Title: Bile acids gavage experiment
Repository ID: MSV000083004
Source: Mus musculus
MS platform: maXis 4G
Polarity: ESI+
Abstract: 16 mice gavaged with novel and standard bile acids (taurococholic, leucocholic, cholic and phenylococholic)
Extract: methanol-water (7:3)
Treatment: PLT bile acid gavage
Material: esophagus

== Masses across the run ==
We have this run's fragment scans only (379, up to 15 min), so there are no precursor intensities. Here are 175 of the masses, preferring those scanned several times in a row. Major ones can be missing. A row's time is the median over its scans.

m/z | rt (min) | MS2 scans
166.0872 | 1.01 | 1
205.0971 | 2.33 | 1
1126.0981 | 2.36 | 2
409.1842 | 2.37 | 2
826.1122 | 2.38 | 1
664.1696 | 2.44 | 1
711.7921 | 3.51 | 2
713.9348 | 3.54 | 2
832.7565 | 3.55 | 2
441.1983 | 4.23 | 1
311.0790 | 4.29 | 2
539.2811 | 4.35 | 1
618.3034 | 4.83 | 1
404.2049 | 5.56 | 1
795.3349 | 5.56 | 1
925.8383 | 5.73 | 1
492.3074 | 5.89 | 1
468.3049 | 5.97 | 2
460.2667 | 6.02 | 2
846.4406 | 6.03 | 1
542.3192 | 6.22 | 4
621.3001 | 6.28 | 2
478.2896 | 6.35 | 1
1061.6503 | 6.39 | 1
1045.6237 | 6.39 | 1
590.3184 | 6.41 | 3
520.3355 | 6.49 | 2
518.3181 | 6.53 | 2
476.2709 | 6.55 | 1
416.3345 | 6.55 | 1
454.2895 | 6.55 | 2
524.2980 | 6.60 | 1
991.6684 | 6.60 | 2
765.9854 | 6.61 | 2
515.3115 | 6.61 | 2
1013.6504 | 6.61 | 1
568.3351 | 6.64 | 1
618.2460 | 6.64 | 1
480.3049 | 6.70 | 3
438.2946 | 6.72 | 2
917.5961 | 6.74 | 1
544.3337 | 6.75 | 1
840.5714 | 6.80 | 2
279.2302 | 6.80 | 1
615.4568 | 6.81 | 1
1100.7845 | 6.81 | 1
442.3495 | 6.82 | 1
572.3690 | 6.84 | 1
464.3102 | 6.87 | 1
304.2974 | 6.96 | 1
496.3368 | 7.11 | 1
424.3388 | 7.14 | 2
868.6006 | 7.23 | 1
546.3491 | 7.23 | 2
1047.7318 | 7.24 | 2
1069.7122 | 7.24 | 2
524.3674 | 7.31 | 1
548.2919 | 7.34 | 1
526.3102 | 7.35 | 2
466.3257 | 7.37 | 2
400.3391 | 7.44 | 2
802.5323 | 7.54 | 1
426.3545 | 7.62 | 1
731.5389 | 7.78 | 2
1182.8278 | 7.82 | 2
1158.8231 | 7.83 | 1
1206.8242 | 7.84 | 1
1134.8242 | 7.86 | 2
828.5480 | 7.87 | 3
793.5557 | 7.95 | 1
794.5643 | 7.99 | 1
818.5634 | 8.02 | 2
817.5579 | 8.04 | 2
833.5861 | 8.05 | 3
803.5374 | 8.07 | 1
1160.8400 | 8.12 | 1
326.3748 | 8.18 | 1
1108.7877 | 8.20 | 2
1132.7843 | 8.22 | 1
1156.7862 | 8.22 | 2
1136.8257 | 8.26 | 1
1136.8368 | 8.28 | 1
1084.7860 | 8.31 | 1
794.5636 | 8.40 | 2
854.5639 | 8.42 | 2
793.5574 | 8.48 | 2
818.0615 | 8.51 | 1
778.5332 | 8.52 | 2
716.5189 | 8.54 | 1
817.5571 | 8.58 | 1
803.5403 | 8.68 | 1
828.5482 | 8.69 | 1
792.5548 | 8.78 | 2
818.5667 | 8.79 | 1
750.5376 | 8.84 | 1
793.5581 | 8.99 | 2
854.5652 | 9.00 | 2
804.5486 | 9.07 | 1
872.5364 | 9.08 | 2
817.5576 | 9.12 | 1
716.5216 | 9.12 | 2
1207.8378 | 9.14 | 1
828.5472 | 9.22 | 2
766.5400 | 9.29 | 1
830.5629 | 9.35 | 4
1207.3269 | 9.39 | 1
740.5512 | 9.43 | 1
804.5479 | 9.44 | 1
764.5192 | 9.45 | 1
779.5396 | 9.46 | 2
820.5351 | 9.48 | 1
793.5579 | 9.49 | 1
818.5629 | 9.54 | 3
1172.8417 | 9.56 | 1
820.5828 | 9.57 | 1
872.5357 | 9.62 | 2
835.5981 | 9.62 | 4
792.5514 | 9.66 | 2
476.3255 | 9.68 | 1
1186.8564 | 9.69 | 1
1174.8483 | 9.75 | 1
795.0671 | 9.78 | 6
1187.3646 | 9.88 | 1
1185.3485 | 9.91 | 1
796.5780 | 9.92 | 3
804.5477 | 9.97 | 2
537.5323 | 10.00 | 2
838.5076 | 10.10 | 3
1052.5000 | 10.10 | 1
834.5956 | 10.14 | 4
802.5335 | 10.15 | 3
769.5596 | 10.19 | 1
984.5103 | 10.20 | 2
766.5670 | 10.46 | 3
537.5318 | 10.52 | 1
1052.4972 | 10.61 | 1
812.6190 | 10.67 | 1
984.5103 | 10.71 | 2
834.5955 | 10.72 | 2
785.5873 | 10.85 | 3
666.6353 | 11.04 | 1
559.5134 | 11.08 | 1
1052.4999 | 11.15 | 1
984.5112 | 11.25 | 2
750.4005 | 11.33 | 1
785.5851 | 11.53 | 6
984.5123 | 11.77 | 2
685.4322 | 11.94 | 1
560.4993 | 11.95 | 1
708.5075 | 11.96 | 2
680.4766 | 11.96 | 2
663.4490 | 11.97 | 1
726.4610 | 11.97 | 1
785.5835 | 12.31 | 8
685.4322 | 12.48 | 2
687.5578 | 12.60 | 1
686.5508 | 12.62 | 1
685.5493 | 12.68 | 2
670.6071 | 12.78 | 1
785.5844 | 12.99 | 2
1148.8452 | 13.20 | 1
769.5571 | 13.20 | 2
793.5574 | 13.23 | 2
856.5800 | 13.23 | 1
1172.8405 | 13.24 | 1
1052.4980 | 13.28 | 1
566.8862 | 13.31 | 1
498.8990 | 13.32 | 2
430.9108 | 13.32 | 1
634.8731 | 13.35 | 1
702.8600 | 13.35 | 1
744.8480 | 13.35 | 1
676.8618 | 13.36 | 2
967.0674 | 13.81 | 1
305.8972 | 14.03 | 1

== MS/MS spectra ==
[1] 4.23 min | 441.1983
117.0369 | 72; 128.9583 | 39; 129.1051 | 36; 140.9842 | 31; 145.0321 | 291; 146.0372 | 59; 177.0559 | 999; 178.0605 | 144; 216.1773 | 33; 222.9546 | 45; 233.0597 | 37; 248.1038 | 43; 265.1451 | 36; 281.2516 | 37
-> Tentatively Diferuloyl putrescine, COc1cc(C=CC(=O)NCCCCNC(=O)C=Cc2ccc(O)c(OC)c2)ccc1O or a related isomer (C24H28N2O6, [M+H]+). This scan alone may not settle the call. Estimated probability 0.69.
Possible structures for C24H28N2O6 [M+H]+ (probability):
  0.40 Diferuloyl putrescine, COc1cc(C=CC(=O)NCCCCNC(=O)C=Cc2ccc(O)c(OC)c2)ccc1O
  0.04 COc1ccc(C=CC(=O)NCCCCNC(=O)C=Cc2ccc(OC)c(O)c2)cc1O
  0.56 something else

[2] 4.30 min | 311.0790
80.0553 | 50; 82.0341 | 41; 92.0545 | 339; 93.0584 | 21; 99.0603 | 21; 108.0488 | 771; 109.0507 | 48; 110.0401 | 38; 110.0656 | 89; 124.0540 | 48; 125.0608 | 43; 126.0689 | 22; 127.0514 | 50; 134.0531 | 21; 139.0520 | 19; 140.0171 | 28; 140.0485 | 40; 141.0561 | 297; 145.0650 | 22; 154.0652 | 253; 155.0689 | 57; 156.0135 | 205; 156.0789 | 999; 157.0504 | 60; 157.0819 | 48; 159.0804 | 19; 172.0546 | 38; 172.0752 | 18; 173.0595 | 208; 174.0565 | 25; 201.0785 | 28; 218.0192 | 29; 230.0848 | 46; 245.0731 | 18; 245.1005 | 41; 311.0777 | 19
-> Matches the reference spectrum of Sulfadimethoxine. Formula C12H14N4O4S, ion [M+H]+, structure c1(S(=O)(=O)Nc2cc(OC)nc(OC)n2)ccc(N)cc1. Alternative with the same formula: Sulfadoxine (COc1ncnc(NS(=O)(=O)c2ccc(N)cc2)c1OC). (Benzenoids > Benzene and substituted derivatives)

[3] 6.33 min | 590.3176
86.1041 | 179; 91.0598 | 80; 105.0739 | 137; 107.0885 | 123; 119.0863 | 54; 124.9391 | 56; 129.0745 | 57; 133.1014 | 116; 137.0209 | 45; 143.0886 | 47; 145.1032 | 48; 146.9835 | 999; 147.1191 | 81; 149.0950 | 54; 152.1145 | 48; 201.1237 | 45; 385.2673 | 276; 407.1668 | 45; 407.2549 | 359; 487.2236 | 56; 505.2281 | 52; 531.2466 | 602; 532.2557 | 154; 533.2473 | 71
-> A weak lead: LPC 22:6, C30H50NO7P, [M+Na]+. Estimated probability 0.63.

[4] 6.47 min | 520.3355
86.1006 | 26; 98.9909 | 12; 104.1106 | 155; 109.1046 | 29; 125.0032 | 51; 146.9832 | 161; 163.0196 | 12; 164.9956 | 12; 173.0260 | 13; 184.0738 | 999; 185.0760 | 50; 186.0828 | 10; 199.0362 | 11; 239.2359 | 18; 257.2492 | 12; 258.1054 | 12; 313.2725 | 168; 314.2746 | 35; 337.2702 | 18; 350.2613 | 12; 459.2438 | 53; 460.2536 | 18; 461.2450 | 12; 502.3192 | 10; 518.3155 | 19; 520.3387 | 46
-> A weak lead: LPC 18:2, C26H50NO7P, [M+H]+. Estimated probability 0.54.

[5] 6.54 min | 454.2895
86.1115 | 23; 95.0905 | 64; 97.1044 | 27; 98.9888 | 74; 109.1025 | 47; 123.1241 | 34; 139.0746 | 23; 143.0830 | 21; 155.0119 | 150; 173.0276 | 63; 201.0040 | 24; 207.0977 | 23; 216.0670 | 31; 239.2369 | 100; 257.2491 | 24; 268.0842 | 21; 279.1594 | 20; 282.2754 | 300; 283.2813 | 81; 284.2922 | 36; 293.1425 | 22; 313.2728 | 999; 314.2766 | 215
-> lysophosphatidylethanolamine; LPE 16:0; C21H44NO7P; [M+H]+.

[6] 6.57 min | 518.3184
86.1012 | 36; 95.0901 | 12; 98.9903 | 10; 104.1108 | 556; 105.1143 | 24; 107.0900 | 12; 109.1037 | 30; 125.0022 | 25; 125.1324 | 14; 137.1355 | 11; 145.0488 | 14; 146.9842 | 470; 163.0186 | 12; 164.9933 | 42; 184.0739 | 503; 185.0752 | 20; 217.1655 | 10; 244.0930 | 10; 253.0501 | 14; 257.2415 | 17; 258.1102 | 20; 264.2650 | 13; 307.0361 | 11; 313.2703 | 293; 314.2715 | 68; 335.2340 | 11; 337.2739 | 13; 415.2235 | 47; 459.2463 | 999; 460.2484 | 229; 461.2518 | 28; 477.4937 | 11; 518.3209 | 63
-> Lipid LPC 16:0 (C24H50NO7P, [M+Na]+); chains and positions are not fixed. Estimated probability 0.95.

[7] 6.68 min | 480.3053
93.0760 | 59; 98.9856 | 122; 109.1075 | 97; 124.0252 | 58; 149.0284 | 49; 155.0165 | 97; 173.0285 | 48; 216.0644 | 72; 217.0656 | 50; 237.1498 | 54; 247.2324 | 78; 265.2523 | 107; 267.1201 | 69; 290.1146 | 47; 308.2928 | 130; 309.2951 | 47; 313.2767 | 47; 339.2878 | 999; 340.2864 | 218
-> [M+H]+ of LPE 18:1, C23H46NO7P (rule-based lipid annotation).

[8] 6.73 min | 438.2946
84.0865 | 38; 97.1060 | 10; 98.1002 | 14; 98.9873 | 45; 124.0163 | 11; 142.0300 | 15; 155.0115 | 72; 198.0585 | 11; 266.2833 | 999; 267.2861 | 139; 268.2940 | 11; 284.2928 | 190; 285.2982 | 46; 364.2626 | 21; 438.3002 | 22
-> Lipid LPE O-16:1 (C21H44NO6P, [M+H]+), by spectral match. Class: ether lysophosphatidylethanolamine.

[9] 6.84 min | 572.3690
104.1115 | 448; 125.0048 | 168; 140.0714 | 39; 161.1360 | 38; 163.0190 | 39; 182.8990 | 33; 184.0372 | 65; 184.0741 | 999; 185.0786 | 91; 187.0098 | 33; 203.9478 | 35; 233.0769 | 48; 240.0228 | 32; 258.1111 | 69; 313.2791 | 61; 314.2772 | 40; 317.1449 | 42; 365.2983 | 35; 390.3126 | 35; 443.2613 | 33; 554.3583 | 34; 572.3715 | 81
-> A weak lead: LPC 22:4, C30H54NO7P, [M+H]+. This scan alone may not settle the call. Estimated probability 0.67.

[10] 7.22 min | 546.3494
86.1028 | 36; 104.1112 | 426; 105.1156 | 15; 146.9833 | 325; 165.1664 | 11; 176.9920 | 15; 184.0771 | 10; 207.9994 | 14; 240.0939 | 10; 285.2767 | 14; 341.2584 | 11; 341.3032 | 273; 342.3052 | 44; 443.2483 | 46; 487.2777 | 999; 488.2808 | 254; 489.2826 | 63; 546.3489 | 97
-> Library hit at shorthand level: LPC 18:0 | C26H54NO7P | [M+Na]+. Belongs to lysophosphatidylcholine.

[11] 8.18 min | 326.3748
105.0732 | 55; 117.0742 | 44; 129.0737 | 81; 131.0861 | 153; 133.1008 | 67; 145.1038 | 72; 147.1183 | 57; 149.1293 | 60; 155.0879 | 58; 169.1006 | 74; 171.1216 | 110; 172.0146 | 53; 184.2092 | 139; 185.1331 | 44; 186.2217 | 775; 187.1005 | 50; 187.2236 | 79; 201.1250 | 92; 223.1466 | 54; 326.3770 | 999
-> Tentatively Didecyl-dimethylammonium, CCCCCCCCCC[N+](C)(C)CCCCCCCCCC or a related isomer (C22H48N, [M]+). Estimated probability 0.58. Likely class: Organonitrogen compounds.
Possible structures for C22H48N [M]+ (probability):
  0.34 Didecyl-dimethylammonium, CCCCCCCCCC[N+](C)(C)CCCCCCCCCC
  0.66 something else

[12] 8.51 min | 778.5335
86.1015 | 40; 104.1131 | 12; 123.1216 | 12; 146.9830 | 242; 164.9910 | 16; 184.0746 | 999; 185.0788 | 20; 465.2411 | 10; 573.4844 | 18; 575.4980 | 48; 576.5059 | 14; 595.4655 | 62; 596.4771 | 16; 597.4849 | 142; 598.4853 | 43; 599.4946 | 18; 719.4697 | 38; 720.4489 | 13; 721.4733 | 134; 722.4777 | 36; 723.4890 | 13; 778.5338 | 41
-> Likely formula C44H76NO8P ([M+H]+, ion C44H77NO8P+). Estimated probability 0.90. Likely class: Glycerophospholipids.

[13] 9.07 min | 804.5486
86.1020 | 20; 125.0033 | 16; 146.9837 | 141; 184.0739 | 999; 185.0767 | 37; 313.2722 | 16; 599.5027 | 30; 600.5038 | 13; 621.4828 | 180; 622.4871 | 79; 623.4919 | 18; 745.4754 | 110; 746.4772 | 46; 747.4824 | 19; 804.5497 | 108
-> Lipid PC 38:7 (C46H78NO8P, [M+H]+); chains and positions are not fixed. Estimated probability 0.94.

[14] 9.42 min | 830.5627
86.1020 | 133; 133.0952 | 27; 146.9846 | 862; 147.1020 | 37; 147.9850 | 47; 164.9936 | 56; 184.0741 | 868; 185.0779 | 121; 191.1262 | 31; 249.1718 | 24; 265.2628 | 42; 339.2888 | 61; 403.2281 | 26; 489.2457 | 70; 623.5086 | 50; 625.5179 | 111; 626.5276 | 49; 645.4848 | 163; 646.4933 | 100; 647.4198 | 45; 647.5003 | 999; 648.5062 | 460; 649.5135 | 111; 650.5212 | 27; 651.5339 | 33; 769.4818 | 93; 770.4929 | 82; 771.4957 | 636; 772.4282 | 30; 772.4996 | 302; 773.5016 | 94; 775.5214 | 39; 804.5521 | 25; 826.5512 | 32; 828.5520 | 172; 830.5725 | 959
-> Lipid PC 38:5 (C46H82NO8P, [M+Na]+); chains and positions are not fixed. Estimated probability 0.93.

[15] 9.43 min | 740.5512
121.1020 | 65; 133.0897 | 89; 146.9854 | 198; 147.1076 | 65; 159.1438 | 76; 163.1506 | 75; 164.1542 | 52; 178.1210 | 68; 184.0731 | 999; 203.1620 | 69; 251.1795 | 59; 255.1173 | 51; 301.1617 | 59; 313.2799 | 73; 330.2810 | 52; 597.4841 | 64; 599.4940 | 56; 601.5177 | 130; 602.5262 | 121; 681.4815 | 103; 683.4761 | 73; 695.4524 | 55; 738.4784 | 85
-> Likely the lipid PC O-34:4 (C42H78NO7P, [M+H]+). Estimated probability 0.78.

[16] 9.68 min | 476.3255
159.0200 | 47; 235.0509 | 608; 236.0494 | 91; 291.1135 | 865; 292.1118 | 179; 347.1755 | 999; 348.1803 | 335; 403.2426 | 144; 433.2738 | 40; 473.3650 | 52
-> Tentatively bis(2,4-ditert-butylphenyl) hydrogen phosphite, CC(C)(C)c1ccc(OP(O)Oc2ccc(C(C)(C)C)cc2C(C)(C)C)c(C(C)(C)C)c1 (C28H43O3P, [M+NH4]+). Estimated probability 0.57. Likely class: Benzene and substituted derivatives.
Possible structures for C28H43O3P [M+NH4]+ (probability):
  0.57 bis(2,4-ditert-butylphenyl) hydrogen phosphite, CC(C)(C)c1ccc(OP(O)Oc2ccc(C(C)(C)C)cc2C(C)(C)C)c(C(C)(C)C)c1
  0.43 something else

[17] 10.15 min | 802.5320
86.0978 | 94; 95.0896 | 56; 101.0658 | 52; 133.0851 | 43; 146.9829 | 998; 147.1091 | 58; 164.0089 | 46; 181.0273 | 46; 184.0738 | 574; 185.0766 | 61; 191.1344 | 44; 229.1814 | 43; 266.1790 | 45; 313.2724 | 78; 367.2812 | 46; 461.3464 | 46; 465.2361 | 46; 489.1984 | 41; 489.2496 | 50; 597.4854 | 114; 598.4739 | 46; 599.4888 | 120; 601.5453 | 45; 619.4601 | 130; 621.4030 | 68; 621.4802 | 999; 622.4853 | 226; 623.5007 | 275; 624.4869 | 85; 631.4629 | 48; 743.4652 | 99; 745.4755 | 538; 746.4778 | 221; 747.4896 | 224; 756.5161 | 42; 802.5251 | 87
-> Likely formula C46H78NO9P ([M+H-H2O]+, ion C46H77NO8P+).

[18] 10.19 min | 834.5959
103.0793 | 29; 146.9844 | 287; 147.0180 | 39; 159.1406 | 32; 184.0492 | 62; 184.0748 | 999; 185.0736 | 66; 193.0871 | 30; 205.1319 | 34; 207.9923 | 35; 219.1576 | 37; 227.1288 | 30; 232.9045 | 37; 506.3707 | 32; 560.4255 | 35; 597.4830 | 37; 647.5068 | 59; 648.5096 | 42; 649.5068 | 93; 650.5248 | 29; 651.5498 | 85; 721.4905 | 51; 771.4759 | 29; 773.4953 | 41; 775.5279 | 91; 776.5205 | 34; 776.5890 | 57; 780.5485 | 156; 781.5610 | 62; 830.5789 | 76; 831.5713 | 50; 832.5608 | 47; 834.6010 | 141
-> Likely formula C48H84NO8P ([M+H]+, ion C48H85NO8P+). Estimated probability 0.97. Likely class: Glycerophospholipids.

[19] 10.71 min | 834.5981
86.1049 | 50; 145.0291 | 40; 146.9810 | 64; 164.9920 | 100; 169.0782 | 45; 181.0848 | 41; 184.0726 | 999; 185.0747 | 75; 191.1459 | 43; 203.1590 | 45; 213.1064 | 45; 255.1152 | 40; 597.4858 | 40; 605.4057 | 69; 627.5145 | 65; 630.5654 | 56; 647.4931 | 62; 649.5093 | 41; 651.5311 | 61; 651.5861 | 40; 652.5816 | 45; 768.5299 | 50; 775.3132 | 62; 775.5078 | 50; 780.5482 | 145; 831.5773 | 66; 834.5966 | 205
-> Likely formula C48H84NO8P ([M+H]+, ion C48H85NO8P+). Estimated probability 0.91. Likely class: Glycerophospholipids.

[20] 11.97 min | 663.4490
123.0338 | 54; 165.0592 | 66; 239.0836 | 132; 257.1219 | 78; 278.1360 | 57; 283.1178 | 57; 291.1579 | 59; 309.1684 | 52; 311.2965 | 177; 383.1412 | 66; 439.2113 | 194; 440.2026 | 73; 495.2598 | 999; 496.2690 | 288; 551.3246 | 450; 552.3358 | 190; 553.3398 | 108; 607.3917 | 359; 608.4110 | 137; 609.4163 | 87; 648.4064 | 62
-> Likely Tris(2,4-di-tert-butylphenyl)phosphate, CC(C)(C)c1ccc(OP(=O)(Oc2ccc(C(C)(C)C)cc2C(C)(C)C)Oc2ccc(C(C)(C)C)cc2C(C)(C)C)c(C(C)(C)C)c1 (C42H63O4P, [M+H]+).

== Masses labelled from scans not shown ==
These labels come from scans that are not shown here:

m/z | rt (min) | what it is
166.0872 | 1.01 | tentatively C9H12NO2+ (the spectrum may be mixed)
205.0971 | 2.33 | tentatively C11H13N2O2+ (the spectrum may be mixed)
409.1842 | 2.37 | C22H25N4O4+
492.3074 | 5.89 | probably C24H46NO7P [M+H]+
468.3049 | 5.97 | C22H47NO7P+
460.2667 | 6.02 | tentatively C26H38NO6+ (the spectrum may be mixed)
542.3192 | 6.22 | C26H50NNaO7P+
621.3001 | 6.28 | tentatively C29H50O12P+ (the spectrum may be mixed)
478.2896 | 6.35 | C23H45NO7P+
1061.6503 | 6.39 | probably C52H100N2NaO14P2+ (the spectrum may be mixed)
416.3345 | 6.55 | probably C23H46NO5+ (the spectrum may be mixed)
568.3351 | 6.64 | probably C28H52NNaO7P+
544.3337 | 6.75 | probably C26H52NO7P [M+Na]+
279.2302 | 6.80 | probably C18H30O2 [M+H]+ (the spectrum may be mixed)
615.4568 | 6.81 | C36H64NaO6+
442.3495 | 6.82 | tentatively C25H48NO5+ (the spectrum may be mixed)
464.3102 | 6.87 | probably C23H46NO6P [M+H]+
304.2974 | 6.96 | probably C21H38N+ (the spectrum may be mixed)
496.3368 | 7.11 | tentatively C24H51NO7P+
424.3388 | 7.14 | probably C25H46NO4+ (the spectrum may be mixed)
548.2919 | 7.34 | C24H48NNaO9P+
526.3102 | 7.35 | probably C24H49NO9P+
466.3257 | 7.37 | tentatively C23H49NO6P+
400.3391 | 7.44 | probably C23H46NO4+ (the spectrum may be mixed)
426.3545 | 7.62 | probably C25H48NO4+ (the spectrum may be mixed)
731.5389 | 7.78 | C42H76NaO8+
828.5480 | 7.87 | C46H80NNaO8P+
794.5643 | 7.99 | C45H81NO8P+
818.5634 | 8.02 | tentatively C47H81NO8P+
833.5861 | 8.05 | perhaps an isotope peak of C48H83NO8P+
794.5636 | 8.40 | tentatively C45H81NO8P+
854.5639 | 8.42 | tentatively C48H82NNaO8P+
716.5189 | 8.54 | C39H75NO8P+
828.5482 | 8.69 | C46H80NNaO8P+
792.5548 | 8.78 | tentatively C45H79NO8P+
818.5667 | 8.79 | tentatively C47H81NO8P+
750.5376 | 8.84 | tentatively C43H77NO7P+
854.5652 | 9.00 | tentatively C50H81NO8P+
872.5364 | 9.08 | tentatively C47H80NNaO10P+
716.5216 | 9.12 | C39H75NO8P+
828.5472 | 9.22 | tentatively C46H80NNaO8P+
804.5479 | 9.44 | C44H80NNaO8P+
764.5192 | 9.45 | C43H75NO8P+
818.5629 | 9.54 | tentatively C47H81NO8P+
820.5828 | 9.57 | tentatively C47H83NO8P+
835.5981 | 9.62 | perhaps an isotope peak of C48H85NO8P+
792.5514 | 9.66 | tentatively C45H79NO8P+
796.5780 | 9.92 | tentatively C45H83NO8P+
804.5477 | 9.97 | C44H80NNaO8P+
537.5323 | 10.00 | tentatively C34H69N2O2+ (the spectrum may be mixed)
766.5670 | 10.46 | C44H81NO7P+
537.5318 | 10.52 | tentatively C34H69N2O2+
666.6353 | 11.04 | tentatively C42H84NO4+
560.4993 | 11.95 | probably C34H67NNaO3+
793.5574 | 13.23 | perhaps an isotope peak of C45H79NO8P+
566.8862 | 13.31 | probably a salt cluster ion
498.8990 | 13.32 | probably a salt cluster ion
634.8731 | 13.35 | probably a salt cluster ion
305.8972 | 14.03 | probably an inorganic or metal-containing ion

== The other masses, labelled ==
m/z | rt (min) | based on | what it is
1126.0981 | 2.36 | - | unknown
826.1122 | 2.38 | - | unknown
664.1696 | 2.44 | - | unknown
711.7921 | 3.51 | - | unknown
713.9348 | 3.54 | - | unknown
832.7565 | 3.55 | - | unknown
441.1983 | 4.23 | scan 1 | tentatively Diferuloyl putrescine or an isomer, C24H28N2O6 [M+H]+
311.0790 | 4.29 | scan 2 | putatively Sulfadimethoxine or an isomer, C12H14N4O4S [M+H]+, often an added standard
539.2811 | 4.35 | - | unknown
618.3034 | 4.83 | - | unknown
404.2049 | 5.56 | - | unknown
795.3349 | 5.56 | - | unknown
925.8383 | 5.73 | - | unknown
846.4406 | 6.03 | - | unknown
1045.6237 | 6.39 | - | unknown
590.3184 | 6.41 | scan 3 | tentatively LPC 22:6, C30H50NO7P [M+Na]+
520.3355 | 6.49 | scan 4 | tentatively LPC 18:2, C26H50NO7P [M+H]+
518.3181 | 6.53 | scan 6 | LPC 16:0, C24H50NO7P [M+Na]+
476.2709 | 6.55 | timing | probably [M+Na]+ of the molecule that gives 454.2895 (LPE 16:0)
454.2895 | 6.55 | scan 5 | LPE 16:0, C21H44NO7P [M+H]+
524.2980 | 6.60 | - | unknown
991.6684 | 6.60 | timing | probably [2M+H]+ of the molecule that gives 518.3181 (LPC 16:0)
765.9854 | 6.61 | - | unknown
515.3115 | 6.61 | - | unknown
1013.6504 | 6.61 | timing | probably [2M+Na]+ of the molecule that gives 518.3181 (LPC 16:0)
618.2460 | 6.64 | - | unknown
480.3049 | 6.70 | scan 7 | LPE 18:1, C23H46NO7P [M+H]+
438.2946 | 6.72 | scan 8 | putatively LPE O-16:1, C21H44NO6P [M+H]+
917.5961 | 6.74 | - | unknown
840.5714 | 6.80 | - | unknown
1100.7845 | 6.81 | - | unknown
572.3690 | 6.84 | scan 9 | tentatively LPC 22:4, C30H54NO7P [M+H]+
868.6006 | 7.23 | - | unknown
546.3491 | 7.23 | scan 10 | putatively LPC 18:0, C26H54NO7P [M+Na]+
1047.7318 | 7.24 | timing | probably [2M+H]+ of the molecule that gives 546.3491 (putatively LPC 18:0)
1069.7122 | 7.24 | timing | probably [2M+Na]+ of the molecule that gives 546.3491 (putatively LPC 18:0)
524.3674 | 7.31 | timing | probably [M+H]+ of the molecule that gives 546.3491 (putatively LPC 18:0)
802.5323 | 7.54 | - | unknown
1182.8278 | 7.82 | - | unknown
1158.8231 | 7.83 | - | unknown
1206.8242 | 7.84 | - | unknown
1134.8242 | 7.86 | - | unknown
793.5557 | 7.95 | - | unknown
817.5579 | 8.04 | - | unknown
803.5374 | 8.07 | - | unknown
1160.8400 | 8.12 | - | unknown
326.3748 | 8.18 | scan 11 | tentatively Didecyl-dimethylammonium or an isomer, C22H48N [M]+, usually a lab contaminant
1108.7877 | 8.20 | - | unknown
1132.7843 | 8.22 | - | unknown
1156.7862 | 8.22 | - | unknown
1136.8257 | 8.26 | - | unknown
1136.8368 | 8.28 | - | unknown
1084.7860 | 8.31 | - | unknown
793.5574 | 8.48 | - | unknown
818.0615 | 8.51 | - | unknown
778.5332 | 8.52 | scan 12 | probably C44H76NO8P [M+H]+
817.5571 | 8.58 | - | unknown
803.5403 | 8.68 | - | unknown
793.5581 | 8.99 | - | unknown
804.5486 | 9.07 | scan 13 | PC 38:7, C46H78NO8P [M+H]+
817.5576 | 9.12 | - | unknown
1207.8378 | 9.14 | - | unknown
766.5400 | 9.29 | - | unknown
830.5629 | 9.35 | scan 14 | PC 38:5, C46H82NO8P [M+Na]+
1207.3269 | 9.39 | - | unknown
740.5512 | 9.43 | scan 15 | likely PC O-34:4, C42H78NO7P [M+H]+
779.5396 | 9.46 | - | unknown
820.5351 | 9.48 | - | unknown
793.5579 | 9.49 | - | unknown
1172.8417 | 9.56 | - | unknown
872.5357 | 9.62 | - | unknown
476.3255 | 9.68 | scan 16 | tentatively bis(2,4-ditert-butylphenyl) hydrogen phosphite, C28H43O3P [M+NH4]+, usually a lab contaminant
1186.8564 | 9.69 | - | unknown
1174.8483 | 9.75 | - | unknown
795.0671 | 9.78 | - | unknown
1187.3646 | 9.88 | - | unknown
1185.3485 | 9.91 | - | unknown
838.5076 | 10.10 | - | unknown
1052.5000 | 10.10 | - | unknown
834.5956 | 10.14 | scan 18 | probably C48H84NO8P [M+H]+
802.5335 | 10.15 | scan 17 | probably C46H78NO9P [M+H-H2O]+
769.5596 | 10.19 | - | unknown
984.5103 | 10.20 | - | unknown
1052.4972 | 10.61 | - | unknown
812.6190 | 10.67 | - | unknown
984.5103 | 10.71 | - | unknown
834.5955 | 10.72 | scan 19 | probably C48H84NO8P [M+H]+
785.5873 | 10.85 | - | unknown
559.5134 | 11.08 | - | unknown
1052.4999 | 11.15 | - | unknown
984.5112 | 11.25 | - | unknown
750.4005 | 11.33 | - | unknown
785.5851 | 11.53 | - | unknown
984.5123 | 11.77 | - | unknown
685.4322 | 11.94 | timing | probably [M+Na]+ of the molecule that gives 663.4490 (likely Tris(2,4-di-tert-butylphenyl)phosphate), usually a lab contaminant
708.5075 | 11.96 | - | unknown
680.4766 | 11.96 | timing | probably [M+NH4]+ of the molecule that gives 663.4490 (likely Tris(2,4-di-tert-butylphenyl)phosphate), usually a lab contaminant
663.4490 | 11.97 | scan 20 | likely Tris(2,4-di-tert-butylphenyl)phosphate, C42H63O4P [M+H]+, usually a lab contaminant
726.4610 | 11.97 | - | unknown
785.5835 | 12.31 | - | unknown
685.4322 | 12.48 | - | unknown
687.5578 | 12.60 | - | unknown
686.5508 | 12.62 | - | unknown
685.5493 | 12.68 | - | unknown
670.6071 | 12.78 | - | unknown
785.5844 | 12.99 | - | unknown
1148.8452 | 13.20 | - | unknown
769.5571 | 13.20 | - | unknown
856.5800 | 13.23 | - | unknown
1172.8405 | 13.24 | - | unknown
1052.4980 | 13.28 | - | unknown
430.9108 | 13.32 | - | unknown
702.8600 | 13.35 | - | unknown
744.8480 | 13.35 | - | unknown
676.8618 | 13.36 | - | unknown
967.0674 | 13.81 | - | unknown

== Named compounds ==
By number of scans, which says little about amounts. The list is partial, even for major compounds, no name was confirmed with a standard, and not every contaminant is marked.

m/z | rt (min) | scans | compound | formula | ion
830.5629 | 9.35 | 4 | PC 38:5 | C46H82NO8P | [M+Na]+
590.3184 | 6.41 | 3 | tentatively LPC 22:6 | C30H50NO7P | [M+Na]+
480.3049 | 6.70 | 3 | LPE 18:1 | C23H46NO7P | [M+H]+
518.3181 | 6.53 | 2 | LPC 16:0 | C24H50NO7P | [M+Na]+
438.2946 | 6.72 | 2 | putatively LPE O-16:1 | C21H44NO6P | [M+H]+
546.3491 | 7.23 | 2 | putatively LPC 18:0 | C26H54NO7P | [M+Na]+
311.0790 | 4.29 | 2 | putatively Sulfadimethoxine or an isomer, often an added standard | C12H14N4O4S | [M+H]+
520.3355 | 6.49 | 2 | tentatively LPC 18:2 | C26H50NO7P | [M+H]+
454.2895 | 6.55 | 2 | LPE 16:0 | C21H44NO7P | [M+H]+
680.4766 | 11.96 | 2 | likely Tris(2,4-di-tert-butylphenyl)phosphate, usually a lab contaminant | C42H63O4P | probably [M+NH4]+
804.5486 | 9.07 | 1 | PC 38:7 | C46H78NO8P | [M+H]+
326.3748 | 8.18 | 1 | tentatively Didecyl-dimethylammonium or an isomer, usually a lab contaminant | C22H48N | [M]+
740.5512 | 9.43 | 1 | likely PC O-34:4 | C42H78NO7P | [M+H]+
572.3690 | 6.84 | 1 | tentatively LPC 22:4 | C30H54NO7P | [M+H]+
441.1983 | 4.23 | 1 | tentatively Diferuloyl putrescine or an isomer | C24H28N2O6 | [M+H]+
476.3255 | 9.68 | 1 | tentatively bis(2,4-ditert-butylphenyl) hydrogen phosphite, usually a lab contaminant | C28H43O3P | [M+NH4]+